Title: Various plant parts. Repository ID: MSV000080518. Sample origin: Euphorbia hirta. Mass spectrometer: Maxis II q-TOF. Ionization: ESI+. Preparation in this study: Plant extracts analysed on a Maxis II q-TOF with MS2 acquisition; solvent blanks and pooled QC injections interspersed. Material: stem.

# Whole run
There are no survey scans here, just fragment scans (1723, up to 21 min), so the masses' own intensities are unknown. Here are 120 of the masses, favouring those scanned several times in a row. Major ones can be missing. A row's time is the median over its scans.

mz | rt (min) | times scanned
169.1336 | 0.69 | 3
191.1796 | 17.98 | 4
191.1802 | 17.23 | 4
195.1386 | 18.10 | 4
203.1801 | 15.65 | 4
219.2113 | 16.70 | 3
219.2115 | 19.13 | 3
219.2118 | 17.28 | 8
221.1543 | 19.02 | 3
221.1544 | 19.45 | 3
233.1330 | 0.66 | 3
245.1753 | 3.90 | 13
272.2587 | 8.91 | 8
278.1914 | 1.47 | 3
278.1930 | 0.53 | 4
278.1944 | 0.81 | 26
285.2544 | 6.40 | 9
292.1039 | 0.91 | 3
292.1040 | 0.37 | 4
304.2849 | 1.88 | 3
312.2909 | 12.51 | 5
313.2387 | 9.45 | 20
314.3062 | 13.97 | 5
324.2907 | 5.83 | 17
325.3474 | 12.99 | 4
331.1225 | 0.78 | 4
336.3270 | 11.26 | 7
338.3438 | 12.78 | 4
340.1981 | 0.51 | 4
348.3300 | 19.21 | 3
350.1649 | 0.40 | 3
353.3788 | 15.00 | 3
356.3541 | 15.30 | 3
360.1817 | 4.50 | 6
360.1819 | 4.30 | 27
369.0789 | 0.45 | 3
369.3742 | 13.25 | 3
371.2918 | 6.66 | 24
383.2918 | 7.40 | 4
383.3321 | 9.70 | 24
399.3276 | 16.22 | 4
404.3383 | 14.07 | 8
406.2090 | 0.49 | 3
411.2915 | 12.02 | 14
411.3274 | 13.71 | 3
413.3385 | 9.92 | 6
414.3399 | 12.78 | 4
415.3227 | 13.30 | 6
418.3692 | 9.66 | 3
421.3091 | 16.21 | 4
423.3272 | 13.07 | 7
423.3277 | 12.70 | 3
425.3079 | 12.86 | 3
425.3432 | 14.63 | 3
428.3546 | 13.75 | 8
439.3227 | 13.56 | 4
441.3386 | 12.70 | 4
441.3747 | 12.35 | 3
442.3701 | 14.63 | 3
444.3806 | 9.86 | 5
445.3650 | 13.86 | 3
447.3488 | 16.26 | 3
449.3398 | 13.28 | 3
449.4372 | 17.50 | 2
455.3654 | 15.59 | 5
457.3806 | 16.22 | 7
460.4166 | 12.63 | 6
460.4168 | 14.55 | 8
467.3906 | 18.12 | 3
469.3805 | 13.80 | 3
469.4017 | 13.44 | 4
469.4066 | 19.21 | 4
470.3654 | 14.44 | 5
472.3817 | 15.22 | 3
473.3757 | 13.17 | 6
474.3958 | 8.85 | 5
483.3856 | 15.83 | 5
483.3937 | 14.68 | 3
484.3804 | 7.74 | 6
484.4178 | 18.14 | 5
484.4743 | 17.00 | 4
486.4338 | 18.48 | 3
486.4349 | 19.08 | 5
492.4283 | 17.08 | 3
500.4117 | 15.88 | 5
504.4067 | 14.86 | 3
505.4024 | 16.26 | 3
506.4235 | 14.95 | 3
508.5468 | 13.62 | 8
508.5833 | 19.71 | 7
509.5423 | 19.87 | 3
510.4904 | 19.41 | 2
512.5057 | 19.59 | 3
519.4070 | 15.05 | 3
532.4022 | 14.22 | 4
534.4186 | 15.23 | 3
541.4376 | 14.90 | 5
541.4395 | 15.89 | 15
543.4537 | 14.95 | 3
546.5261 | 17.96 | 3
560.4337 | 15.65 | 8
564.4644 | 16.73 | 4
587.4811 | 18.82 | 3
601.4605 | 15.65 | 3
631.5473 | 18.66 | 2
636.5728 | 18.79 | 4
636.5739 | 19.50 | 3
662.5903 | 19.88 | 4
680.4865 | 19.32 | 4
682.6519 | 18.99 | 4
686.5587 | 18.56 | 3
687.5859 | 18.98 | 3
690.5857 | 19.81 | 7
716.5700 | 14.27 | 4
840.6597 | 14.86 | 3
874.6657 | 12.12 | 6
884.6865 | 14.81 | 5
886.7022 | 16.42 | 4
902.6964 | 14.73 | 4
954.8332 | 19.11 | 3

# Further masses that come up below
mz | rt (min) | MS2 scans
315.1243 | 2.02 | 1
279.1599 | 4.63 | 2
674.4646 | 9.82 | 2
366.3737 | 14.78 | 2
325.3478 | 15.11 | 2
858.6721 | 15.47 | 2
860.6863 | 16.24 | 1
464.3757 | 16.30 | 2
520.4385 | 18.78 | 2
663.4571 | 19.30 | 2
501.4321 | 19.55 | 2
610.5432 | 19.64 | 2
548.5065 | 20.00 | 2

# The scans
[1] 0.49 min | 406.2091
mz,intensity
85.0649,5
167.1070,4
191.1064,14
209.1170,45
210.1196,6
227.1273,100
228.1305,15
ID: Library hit: 12:4+3O fatty acyl hexoside; C18H28O9; [M+NH4]+; O=C(O)CC1CCC(=O)C1CC=CCCOC1OC(CO)C(O)C(O)C1O. Stereochemistry is not determined. (Lipids and lipid-like molecules > Fatty Acyls).
Peaks:
227.1273: C12H19O4+
209.1170: C12H17O3+
191.1064: C12H15O2+
167.1070: C10H15O2+
85.0649: C5H9O+

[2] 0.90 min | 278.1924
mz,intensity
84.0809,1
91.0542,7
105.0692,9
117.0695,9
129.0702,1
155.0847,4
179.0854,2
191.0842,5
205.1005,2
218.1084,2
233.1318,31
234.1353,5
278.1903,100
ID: Level 2: Amitriptyline | C20H23N | [M+H]+ | CN(C)CCC=C1c2ccccc2CCc2ccccc21. Class: Dibenzocycloheptenes.
Peaks:
278.1903: C20H24N+ (precursor)
233.1318: C18H17+ loss of C2H7N
205.1005: C16H13+ (*C=C1c2ccccc2CCc2ccccc21)
191.0842: C15H11+ loss of C5H13N
179.0854: C14H11+ loss of C6H13N
155.0847: C12H11+
129.0702: C10H9+
117.0695: C9H9+
105.0692: C8H9+
91.0542: C7H7+ benzyl/tropylium
84.0809: C5H10N+

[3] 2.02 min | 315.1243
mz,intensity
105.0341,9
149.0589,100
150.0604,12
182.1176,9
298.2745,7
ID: Likely Diethylene glycol dibenzoate, O=C(OCCOCCOC(=O)c1ccccc1)c1ccccc1 (C18H18O5, [M+H]+). A better scan would help confirm this. Confidence 0.78.
Peaks:
149.0589: C9H9O2+ (*CCOC(=O)c1ccccc1)
Possible structures for C18H18O5 [M+H]+ (probability):
Diethylene glycol dibenzoate, O=C(OCCOCCOC(=O)c1ccccc1)c1ccccc1: 78%
other: 22%

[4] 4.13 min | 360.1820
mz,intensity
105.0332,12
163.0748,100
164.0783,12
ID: Tentatively Di(propylene glycol) dibenzoate, CC(COCC(C)OC(=O)c1ccccc1)OC(=O)c1ccccc1 (C20H22O5, [M+NH4]+). Confidence 0.63. Class: Benzene and substituted derivatives.
Peaks:
163.0748: C10H11O2+
105.0332: C7H5O+
Possible structures for C20H22O5 [M+NH4]+ (probability):
Di(propylene glycol) dibenzoate, CC(COCC(C)OC(=O)c1ccccc1)OC(=O)c1ccccc1: 63%
2-(2-benzoyloxypropoxy)propyl benzoate, CC(COC(=O)c1ccccc1)OCC(C)OC(=O)c1ccccc1: 14%
2-(1-benzoyloxypropan-2-yloxy)propyl benzoate, CC(COC(=O)c1ccccc1)OC(C)COC(=O)c1ccccc1: 6%
3-(3-benzoyloxypropoxy)propyl benzoate, O=C(OCCCOCCCOC(=O)c1ccccc1)c1ccccc1: 4%
other: 13%

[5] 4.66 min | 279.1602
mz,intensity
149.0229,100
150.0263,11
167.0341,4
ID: Tentatively Dibutyl phthalate, CCCCOC(=O)c1ccccc1C(=O)OCCCC or a related isomer (C16H22O4, [M+H]+). Confidence 0.54. Class: Benzene and substituted derivatives.
Peaks:
167.0341: C8H7O4+
149.0229: C8H5O3+

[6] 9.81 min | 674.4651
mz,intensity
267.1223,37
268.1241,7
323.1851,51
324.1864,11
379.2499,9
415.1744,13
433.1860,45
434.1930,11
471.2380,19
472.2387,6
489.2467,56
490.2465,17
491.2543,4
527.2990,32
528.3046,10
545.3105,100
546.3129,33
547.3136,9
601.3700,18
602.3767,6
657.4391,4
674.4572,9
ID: Tentatively CC(C)(C)c1cc(CCC(=O)OCC(CO)(CO)COC(=O)CCc2cc(C(C)(C)C)c(O)c(C(C)(C)C)c2)cc(C(C)(C)C)c1O or a related isomer (C39H60O8, [M+NH4]+). Confidence 0.52. Class: Benzene and substituted derivatives.
Peaks:
674.4572: C39H64NO8+ (precursor)
601.3700: C35H53O8+ loss of C4H11N
545.3105: C31H45O8+
489.2467: C27H37O8+
434.1930: C23H30O8+•
433.1860: C23H29O8+
323.1851: C18H27O5+
267.1223: C14H19O5+
Possible structures for C39H60O8 [M+NH4]+ (probability):
CC(C)(C)c1cc(CCC(=O)OCC(CO)(CO)COC(=O)CCc2cc(C(C)(C)C)c(O)c(C(C)(C)C)c2)cc(C(C)(C)C)c1O: 43%
other: 57%

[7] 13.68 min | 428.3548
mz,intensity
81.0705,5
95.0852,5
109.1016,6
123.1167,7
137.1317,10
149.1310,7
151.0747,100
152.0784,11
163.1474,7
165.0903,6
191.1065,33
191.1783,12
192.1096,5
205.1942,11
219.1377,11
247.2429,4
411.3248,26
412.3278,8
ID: Likely gamma-Tocotrienol, CC(C)=CCCC(C)=CCCC(C)=CCCC1(C)CCc2cc(O)c(C)c(C)c2O1 or a close isomer (C28H42O2, [M+NH4]+). Confidence 0.78. Class: Prenol lipids.
Peaks:
411.3248: C28H43O2+ loss of NH3
219.1377: C14H19O2+
205.1942: C15H25+
191.1783: C14H23+
191.1065: C12H15O2+
165.0903: C10H13O2+
163.1474: C12H19+
151.0747: C9H11O2+
137.1317: C10H17+
109.1016: C8H13+
95.0852: C7H11+
81.0705: C6H9+
Possible structures for C28H42O2 [M+NH4]+ (probability):
gamma-Tocotrienol, CC(C)=CCCC(C)=CCCC(C)=CCCC1(C)CCc2cc(O)c(C)c(C)c2O1: 18%
beta-Tocotrienol, CC(C)=CCCC(C)=CCCC(C)=CCCC1(C)CCc2c(C)c(O)cc(C)c2O1: 18%
CC(C)=CCCC(C)=CCCC(C)=CCCC1(C)CCc2c(cc(C)c(O)c2C)O1: 4%
COc1ccc2c(c1C)CCC(C)(CCC=C(C)CCC=C(C)CCC=C(C)C)O2: 3%
other: 57%

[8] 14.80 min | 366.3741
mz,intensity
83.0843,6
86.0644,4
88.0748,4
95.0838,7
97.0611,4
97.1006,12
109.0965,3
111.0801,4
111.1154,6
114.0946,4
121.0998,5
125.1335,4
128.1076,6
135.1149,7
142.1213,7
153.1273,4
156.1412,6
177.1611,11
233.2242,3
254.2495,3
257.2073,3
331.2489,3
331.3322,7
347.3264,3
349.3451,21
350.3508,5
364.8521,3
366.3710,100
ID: Likely the lipid FA 24:1 amide (C24H47NO, [M+H]+).

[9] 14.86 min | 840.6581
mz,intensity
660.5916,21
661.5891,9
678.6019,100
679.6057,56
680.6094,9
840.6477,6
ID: Likely the lipid HexCer 42:3;O4 (C48H89NO10, [M+H]+). Confidence 0.81.
Peaks:
840.6477: C48H90NO10+ (precursor)
678.6019: C42H80NO5+
661.5891: C46H77O2+
660.5916: C42H78NO4+

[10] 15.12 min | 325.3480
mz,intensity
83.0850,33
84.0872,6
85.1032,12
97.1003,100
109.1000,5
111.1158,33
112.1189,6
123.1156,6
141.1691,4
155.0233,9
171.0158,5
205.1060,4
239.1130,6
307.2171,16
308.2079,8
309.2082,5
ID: A weak lead: FOH 22:1, C22H44O, [M+H]+. A better scan would help confirm this. Confidence 0.64.
Peaks:
111.1158: C8H15+
109.1000: C8H13+
97.1003: C7H13+
83.0850: C6H11+

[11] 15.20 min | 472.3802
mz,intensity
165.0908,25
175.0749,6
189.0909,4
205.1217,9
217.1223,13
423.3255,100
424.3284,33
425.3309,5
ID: Tentatively COCc1c(O)c(C)c(C)c2c1CCC(C)(CCC=C(C)CCC=C(C)CCC=C(C)C)O2 or a related isomer (C30H46O3, [M+NH4]+). Confidence 0.51.
Peaks:
423.3255: C29H43O2+
217.1223: C14H17O2+
205.1217: C13H17O2+
189.0909: C12H13O2+
175.0749: C11H11O2+
165.0908: C10H13O2+
Possible structures for C30H46O3 [M+NH4]+ (probability):
COCc1c(O)c(C)c(C)c2c1CCC(C)(CCC=C(C)CCC=C(C)CCC=C(C)C)O2: 15%
other: 85%

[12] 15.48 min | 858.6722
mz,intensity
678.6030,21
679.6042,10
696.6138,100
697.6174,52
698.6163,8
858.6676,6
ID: Likely the lipid HexCer 42:2;O5 (C48H91NO11, [M+H]+). A better scan would help confirm this. Confidence 0.76.
Peaks:
858.6676: C48H92NO11+ (precursor)
696.6138: C42H82NO6+
678.6030: C42H80NO5+

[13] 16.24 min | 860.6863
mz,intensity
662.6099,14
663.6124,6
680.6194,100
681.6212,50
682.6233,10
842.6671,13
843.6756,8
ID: A weak lead: HexCer 42:1;O5, C48H93NO11, [M+H]+. Confidence 0.65.
Peaks:
842.6671: C48H92NO10+ loss of H2O
680.6194: C42H82NO5+

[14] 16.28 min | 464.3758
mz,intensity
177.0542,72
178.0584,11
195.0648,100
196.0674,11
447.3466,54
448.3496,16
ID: Tentatively octadecyl (E)-3-(4-hydroxy-3-methoxyphenyl)prop-2-enoate, CCCCCCCCCCCCCCCCCCOC(=O)C=Cc1ccc(O)c(OC)c1 or a related isomer (C28H46O4, [M+NH4]+). Confidence 0.51. Class: Cinnamic acids and derivatives.
Peaks:
447.3466: C28H47O4+ loss of NH3
195.0648: C10H11O4+
177.0542: C10H9O3+
Possible structures for C28H46O4 [M+NH4]+ (probability):
octadecyl (E)-3-(4-hydroxy-3-methoxyphenyl)prop-2-enoate, CCCCCCCCCCCCCCCCCCOC(=O)C=Cc1ccc(O)c(OC)c1: 23%
COc1cc(C=CC(=O)OCCCCCCCCCCCCCCCC(C)C)ccc1O: 8%
other: 69%

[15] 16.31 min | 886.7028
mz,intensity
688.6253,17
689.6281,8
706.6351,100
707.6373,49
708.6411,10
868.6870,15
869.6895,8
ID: Likely the lipid HexCer 44:2;O5 (C50H95NO11, [M+H]+). Confidence 0.80.
Peaks:
868.6870: C50H94NO10+ loss of H2O
706.6351: C44H84NO5+

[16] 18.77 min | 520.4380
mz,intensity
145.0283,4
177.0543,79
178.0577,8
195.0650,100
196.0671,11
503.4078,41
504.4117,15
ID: Tentatively Docosyl trans-ferulate, CCCCCCCCCCCCCCCCCCCCCCOC(=O)C=Cc1ccc(O)c(OC)c1 or a related isomer (C32H54O4, [M+NH4]+). Confidence 0.65. Class: Cinnamic acids and derivatives.
Peaks:
503.4078: C32H55O4+ loss of NH3
195.0650: C10H11O4+
177.0543: C10H9O3+
145.0283: C9H5O2+

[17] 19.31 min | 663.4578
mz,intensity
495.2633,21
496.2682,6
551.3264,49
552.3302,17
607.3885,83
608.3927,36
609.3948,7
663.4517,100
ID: Likely Tris(2,4-di-tert-butylphenyl)phosphate, CC(C)(C)c1ccc(OP(=O)(Oc2ccc(C(C)(C)C)cc2C(C)(C)C)Oc2ccc(C(C)(C)C)cc2C(C)(C)C)c(C(C)(C)C)c1 (C42H63O4P, [M+H]+). Confidence 0.88. Class: Organic phosphoric acids and derivatives.
Peaks:
663.4517: C42H64O4P+ (precursor)
607.3885: C38H56O4P+ loss of C4H8
551.3264: C34H48O4P+
495.2633: C30H40O4P+
Possible structures for C42H63O4P [M+H]+ (probability):
Tris(2,4-di-tert-butylphenyl)phosphate, CC(C)(C)c1ccc(OP(=O)(Oc2ccc(C(C)(C)C)cc2C(C)(C)C)Oc2ccc(C(C)(C)C)cc2C(C)(C)C)c(C(C)(C)C)c1: 88%
other: 12%

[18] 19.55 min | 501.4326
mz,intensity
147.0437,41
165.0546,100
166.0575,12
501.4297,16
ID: Likely tetracosyl 3-(4-hydroxyphenyl)prop-2-enoate, CCCCCCCCCCCCCCCCCCCCCCCCOC(=O)C=Cc1ccc(O)cc1 or a close isomer (C33H56O3, [M+H]+). Confidence 0.71. Class: Cinnamic acids and derivatives.
Peaks:
501.4297: C33H57O3+ (precursor)
165.0546: C9H9O3+
147.0437: C9H7O2+

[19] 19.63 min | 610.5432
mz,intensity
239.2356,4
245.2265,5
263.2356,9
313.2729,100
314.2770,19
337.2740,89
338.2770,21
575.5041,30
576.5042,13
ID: diacylglycerol; DG 16:0_18:2; C37H68O5; [M+NH4]+.
Peaks:
575.5041: C37H67O4+ loss of H2O + NH3
337.2740: C21H37O3+
313.2729: C19H37O3+
263.2356: C18H31O+
245.2265: C18H29+
239.2356: C16H31O+

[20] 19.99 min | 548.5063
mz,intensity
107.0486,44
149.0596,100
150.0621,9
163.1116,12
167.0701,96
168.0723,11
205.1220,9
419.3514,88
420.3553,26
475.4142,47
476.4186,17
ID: Likely Irganox 1076, CCCCCCCCCCCCCCCCCCOC(=O)CCc1cc(C(C)(C)C)c(O)c(C(C)(C)C)c1 or a close isomer (C35H62O3, [M+NH4]+). Confidence 0.72. Class: Fatty Acyls.
Peaks:
475.4142: C31H55O3+ loss of C4H11N
419.3514: C27H47O3+
205.1220: C13H17O2+
167.0701: C9H11O3+
163.1116: C11H15O+
149.0596: C9H9O2+
107.0486: C7H7O+

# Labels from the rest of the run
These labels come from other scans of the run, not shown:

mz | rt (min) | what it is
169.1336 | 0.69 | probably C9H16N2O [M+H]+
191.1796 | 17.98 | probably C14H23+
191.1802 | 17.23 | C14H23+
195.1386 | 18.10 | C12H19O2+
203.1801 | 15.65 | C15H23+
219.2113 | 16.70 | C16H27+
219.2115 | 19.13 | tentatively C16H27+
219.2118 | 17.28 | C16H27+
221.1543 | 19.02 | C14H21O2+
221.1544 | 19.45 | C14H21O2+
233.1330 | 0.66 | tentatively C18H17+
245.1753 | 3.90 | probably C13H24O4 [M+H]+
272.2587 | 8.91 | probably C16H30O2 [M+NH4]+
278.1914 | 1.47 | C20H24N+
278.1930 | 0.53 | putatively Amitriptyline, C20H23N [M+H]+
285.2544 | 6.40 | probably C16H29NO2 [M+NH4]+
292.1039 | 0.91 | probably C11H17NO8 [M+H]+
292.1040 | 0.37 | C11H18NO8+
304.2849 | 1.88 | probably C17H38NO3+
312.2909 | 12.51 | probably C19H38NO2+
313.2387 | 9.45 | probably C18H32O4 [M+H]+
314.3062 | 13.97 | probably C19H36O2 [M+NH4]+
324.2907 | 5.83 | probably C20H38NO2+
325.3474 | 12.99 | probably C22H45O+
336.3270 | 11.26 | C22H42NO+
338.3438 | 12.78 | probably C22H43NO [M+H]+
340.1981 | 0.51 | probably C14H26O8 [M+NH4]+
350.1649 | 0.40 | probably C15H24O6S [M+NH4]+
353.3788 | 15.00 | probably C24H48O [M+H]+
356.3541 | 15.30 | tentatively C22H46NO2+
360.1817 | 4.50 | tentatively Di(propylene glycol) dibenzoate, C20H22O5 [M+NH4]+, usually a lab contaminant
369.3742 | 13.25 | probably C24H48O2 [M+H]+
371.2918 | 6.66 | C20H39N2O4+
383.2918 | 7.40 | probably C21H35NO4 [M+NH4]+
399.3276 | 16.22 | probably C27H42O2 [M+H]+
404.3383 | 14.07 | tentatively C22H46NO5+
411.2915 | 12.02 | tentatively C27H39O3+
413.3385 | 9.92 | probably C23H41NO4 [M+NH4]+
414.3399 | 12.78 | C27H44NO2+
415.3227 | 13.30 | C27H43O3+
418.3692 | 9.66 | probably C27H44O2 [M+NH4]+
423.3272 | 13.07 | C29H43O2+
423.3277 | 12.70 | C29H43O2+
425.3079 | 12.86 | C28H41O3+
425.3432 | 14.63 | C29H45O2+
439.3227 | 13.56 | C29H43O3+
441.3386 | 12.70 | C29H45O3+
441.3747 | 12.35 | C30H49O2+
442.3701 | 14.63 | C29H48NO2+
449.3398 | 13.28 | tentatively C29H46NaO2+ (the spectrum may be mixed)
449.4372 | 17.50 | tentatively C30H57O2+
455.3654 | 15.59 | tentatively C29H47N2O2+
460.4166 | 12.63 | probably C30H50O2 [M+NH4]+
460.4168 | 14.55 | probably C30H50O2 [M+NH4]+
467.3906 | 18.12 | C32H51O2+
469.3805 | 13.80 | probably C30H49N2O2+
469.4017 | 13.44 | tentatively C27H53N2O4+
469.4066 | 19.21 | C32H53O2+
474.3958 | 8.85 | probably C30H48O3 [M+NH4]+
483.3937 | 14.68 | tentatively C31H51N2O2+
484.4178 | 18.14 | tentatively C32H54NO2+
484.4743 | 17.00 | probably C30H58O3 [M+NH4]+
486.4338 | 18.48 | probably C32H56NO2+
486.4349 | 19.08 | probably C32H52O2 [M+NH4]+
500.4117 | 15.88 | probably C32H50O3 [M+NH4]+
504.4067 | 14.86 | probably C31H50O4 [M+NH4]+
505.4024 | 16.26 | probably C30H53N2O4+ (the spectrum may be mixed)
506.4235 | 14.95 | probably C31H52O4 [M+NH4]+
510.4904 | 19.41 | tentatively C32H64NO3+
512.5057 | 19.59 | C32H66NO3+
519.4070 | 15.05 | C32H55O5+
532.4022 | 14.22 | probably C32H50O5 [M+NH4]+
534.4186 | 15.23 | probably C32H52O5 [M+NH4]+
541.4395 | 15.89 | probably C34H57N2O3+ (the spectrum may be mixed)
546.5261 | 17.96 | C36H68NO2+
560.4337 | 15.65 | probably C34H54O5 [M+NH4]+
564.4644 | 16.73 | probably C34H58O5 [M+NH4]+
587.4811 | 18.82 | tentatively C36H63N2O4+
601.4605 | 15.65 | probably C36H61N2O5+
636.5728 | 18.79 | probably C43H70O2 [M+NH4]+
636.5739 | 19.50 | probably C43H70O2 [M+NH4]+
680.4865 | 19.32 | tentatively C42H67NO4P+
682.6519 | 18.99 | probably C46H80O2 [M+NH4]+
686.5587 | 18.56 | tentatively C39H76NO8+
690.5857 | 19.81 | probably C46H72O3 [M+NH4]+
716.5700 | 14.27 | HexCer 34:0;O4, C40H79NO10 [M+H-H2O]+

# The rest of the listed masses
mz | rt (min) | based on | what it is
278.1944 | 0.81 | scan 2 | putatively Amitriptyline, C20H23N [M+H]+
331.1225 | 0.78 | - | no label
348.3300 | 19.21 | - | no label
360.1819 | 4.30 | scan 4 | tentatively Di(propylene glycol) dibenzoate, C20H22O5 [M+NH4]+, usually a lab contaminant
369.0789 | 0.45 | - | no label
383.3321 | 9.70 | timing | probably [M+H-H2O]+ of the molecule that gives 418.3692 (C27H44O2)
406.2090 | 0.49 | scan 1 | putatively 12:4+3O fatty acyl hexoside or an isomer, C18H28O9 [M+NH4]+
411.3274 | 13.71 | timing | probably [M+H]+ of the molecule that gives 428.3546 (likely gamma-Tocotrienol or an isomer)
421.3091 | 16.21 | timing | probably [M+Na]+ of the molecule that gives 399.3276 (C27H42O2)
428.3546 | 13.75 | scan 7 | likely gamma-Tocotrienol or an isomer, C28H42O2 [M+NH4]+
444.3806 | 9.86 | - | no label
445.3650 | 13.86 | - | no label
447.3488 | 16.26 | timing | probably [M+H]+ of the molecule that gives 464.3757 (C28H46O4)
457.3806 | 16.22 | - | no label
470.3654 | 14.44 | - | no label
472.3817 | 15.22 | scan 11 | tentatively COCc1c(O)c(C)c(C)c2c1CCC(C)(CCC=C(C)CCC=C(C)CCC=C(C)C)O2 or an isomer, C30H46O3 [M+NH4]+
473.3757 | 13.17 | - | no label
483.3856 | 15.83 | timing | probably [M+H]+ of the molecule that gives 500.4117 (C32H50O3)
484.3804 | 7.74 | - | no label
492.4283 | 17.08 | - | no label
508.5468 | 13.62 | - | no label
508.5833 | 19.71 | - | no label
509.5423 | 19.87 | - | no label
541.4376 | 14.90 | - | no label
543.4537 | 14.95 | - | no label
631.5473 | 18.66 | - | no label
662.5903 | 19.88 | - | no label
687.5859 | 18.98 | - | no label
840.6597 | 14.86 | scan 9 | likely HexCer 42:3;O4, C48H89NO10 [M+H]+
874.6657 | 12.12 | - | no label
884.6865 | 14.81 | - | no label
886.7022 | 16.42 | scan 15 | likely HexCer 44:2;O5, C50H95NO11 [M+H]+
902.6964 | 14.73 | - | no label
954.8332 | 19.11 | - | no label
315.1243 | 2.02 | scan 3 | likely Diethylene glycol dibenzoate, C18H18O5 [M+H]+, usually a lab contaminant
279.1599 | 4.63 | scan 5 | tentatively Dibutyl phthalate or an isomer, C16H22O4 [M+H]+, usually a lab contaminant
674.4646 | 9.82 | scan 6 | tentatively CC(C)(C)c1cc(CCC(=O)OCC(CO)(CO)COC(=O)CCc2cc(C(C)(C)C)c(O)c(C(C)(C)C)c2)cc(C(C)(C)C)c1O or an isomer, C39H60O8 [M+NH4]+, usually a lab contaminant
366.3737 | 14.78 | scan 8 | likely FA 24:1 amide, C24H47NO [M+H]+, usually a lab contaminant
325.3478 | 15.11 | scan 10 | tentatively FOH 22:1, C22H44O [M+H]+
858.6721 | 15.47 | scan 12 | likely HexCer 42:2;O5, C48H91NO11 [M+H]+
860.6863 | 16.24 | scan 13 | tentatively HexCer 42:1;O5, C48H93NO11 [M+H]+
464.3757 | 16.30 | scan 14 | tentatively octadecyl (E)-3-(4-hydroxy-3-methoxyphenyl)prop-2-enoate or an isomer, C28H46O4 [M+NH4]+
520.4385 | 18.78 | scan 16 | tentatively Docosyl trans-ferulate or an isomer, C32H54O4 [M+NH4]+
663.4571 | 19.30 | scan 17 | likely Tris(2,4-di-tert-butylphenyl)phosphate, C42H63O4P [M+H]+, usually a lab contaminant
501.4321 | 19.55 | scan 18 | likely tetracosyl 3-(4-hydroxyphenyl)prop-2-enoate or an isomer, C33H56O3 [M+H]+
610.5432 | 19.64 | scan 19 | DG 16:0_18:2, C37H68O5 [M+NH4]+
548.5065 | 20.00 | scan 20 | likely Irganox 1076 or an isomer, C35H62O3 [M+NH4]+, usually a lab contaminant

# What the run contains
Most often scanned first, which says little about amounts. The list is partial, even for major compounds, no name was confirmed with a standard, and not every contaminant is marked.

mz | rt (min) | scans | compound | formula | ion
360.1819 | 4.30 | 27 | tentatively Di(propylene glycol) dibenzoate, usually a lab contaminant | C20H22O5 | [M+NH4]+
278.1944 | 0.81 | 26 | putatively Amitriptyline | C20H23N | [M+H]+
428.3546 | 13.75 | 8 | likely gamma-Tocotrienol or an isomer | C28H42O2 | [M+NH4]+
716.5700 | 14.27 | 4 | HexCer 34:0;O4 | C40H79NO10 | [M+H-H2O]+
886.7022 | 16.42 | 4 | likely HexCer 44:2;O5 | C50H95NO11 | [M+H]+
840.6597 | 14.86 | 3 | likely HexCer 42:3;O4 | C48H89NO10 | [M+H]+
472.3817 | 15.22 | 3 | tentatively COCc1c(O)c(C)c(C)c2c1CCC(C)(CCC=C(C)CCC=C(C)CCC=C(C)C)O2 or an isomer | C30H46O3 | [M+NH4]+
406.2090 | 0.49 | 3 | putatively 12:4+3O fatty acyl hexoside or an isomer | C18H28O9 | [M+NH4]+
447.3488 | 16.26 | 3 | tentatively octadecyl (E)-3-(4-hydroxy-3-methoxyphenyl)prop-2-enoate or an isomer | C28H46O4 | probably [M+H]+
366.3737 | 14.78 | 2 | likely FA 24:1 amide, usually a lab contaminant | C24H47NO | [M+H]+
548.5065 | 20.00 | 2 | likely Irganox 1076 or an isomer, usually a lab contaminant | C35H62O3 | [M+NH4]+
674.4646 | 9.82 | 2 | tentatively CC(C)(C)c1cc(CCC(=O)OCC(CO)(CO)COC(=O)CCc2cc(C(C)(C)C)c(O)c(C(C)(C)C)c2)cc(C(C)(C)C)c1O or an isomer, usually a lab contaminant | C39H60O8 | [M+NH4]+
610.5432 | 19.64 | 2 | DG 16:0_18:2 | C37H68O5 | [M+NH4]+
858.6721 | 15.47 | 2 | likely HexCer 42:2;O5 | C48H91NO11 | [M+H]+
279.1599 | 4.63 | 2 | tentatively Dibutyl phthalate or an isomer, usually a lab contaminant | C16H22O4 | [M+H]+
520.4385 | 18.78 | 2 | tentatively Docosyl trans-ferulate or an isomer | C32H54O4 | [M+NH4]+
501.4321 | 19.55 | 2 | likely tetracosyl 3-(4-hydroxyphenyl)prop-2-enoate or an isomer | C33H56O3 | [M+H]+
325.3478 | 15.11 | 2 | tentatively FOH 22:1 | C22H44O | [M+H]+
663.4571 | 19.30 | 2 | likely Tris(2,4-di-tert-butylphenyl)phosphate, usually a lab contaminant | C42H63O4P | [M+H]+
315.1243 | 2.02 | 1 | likely Diethylene glycol dibenzoate, usually a lab contaminant | C18H18O5 | [M+H]+
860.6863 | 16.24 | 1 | tentatively HexCer 42:1;O5 | C48H93NO11 | [M+H]+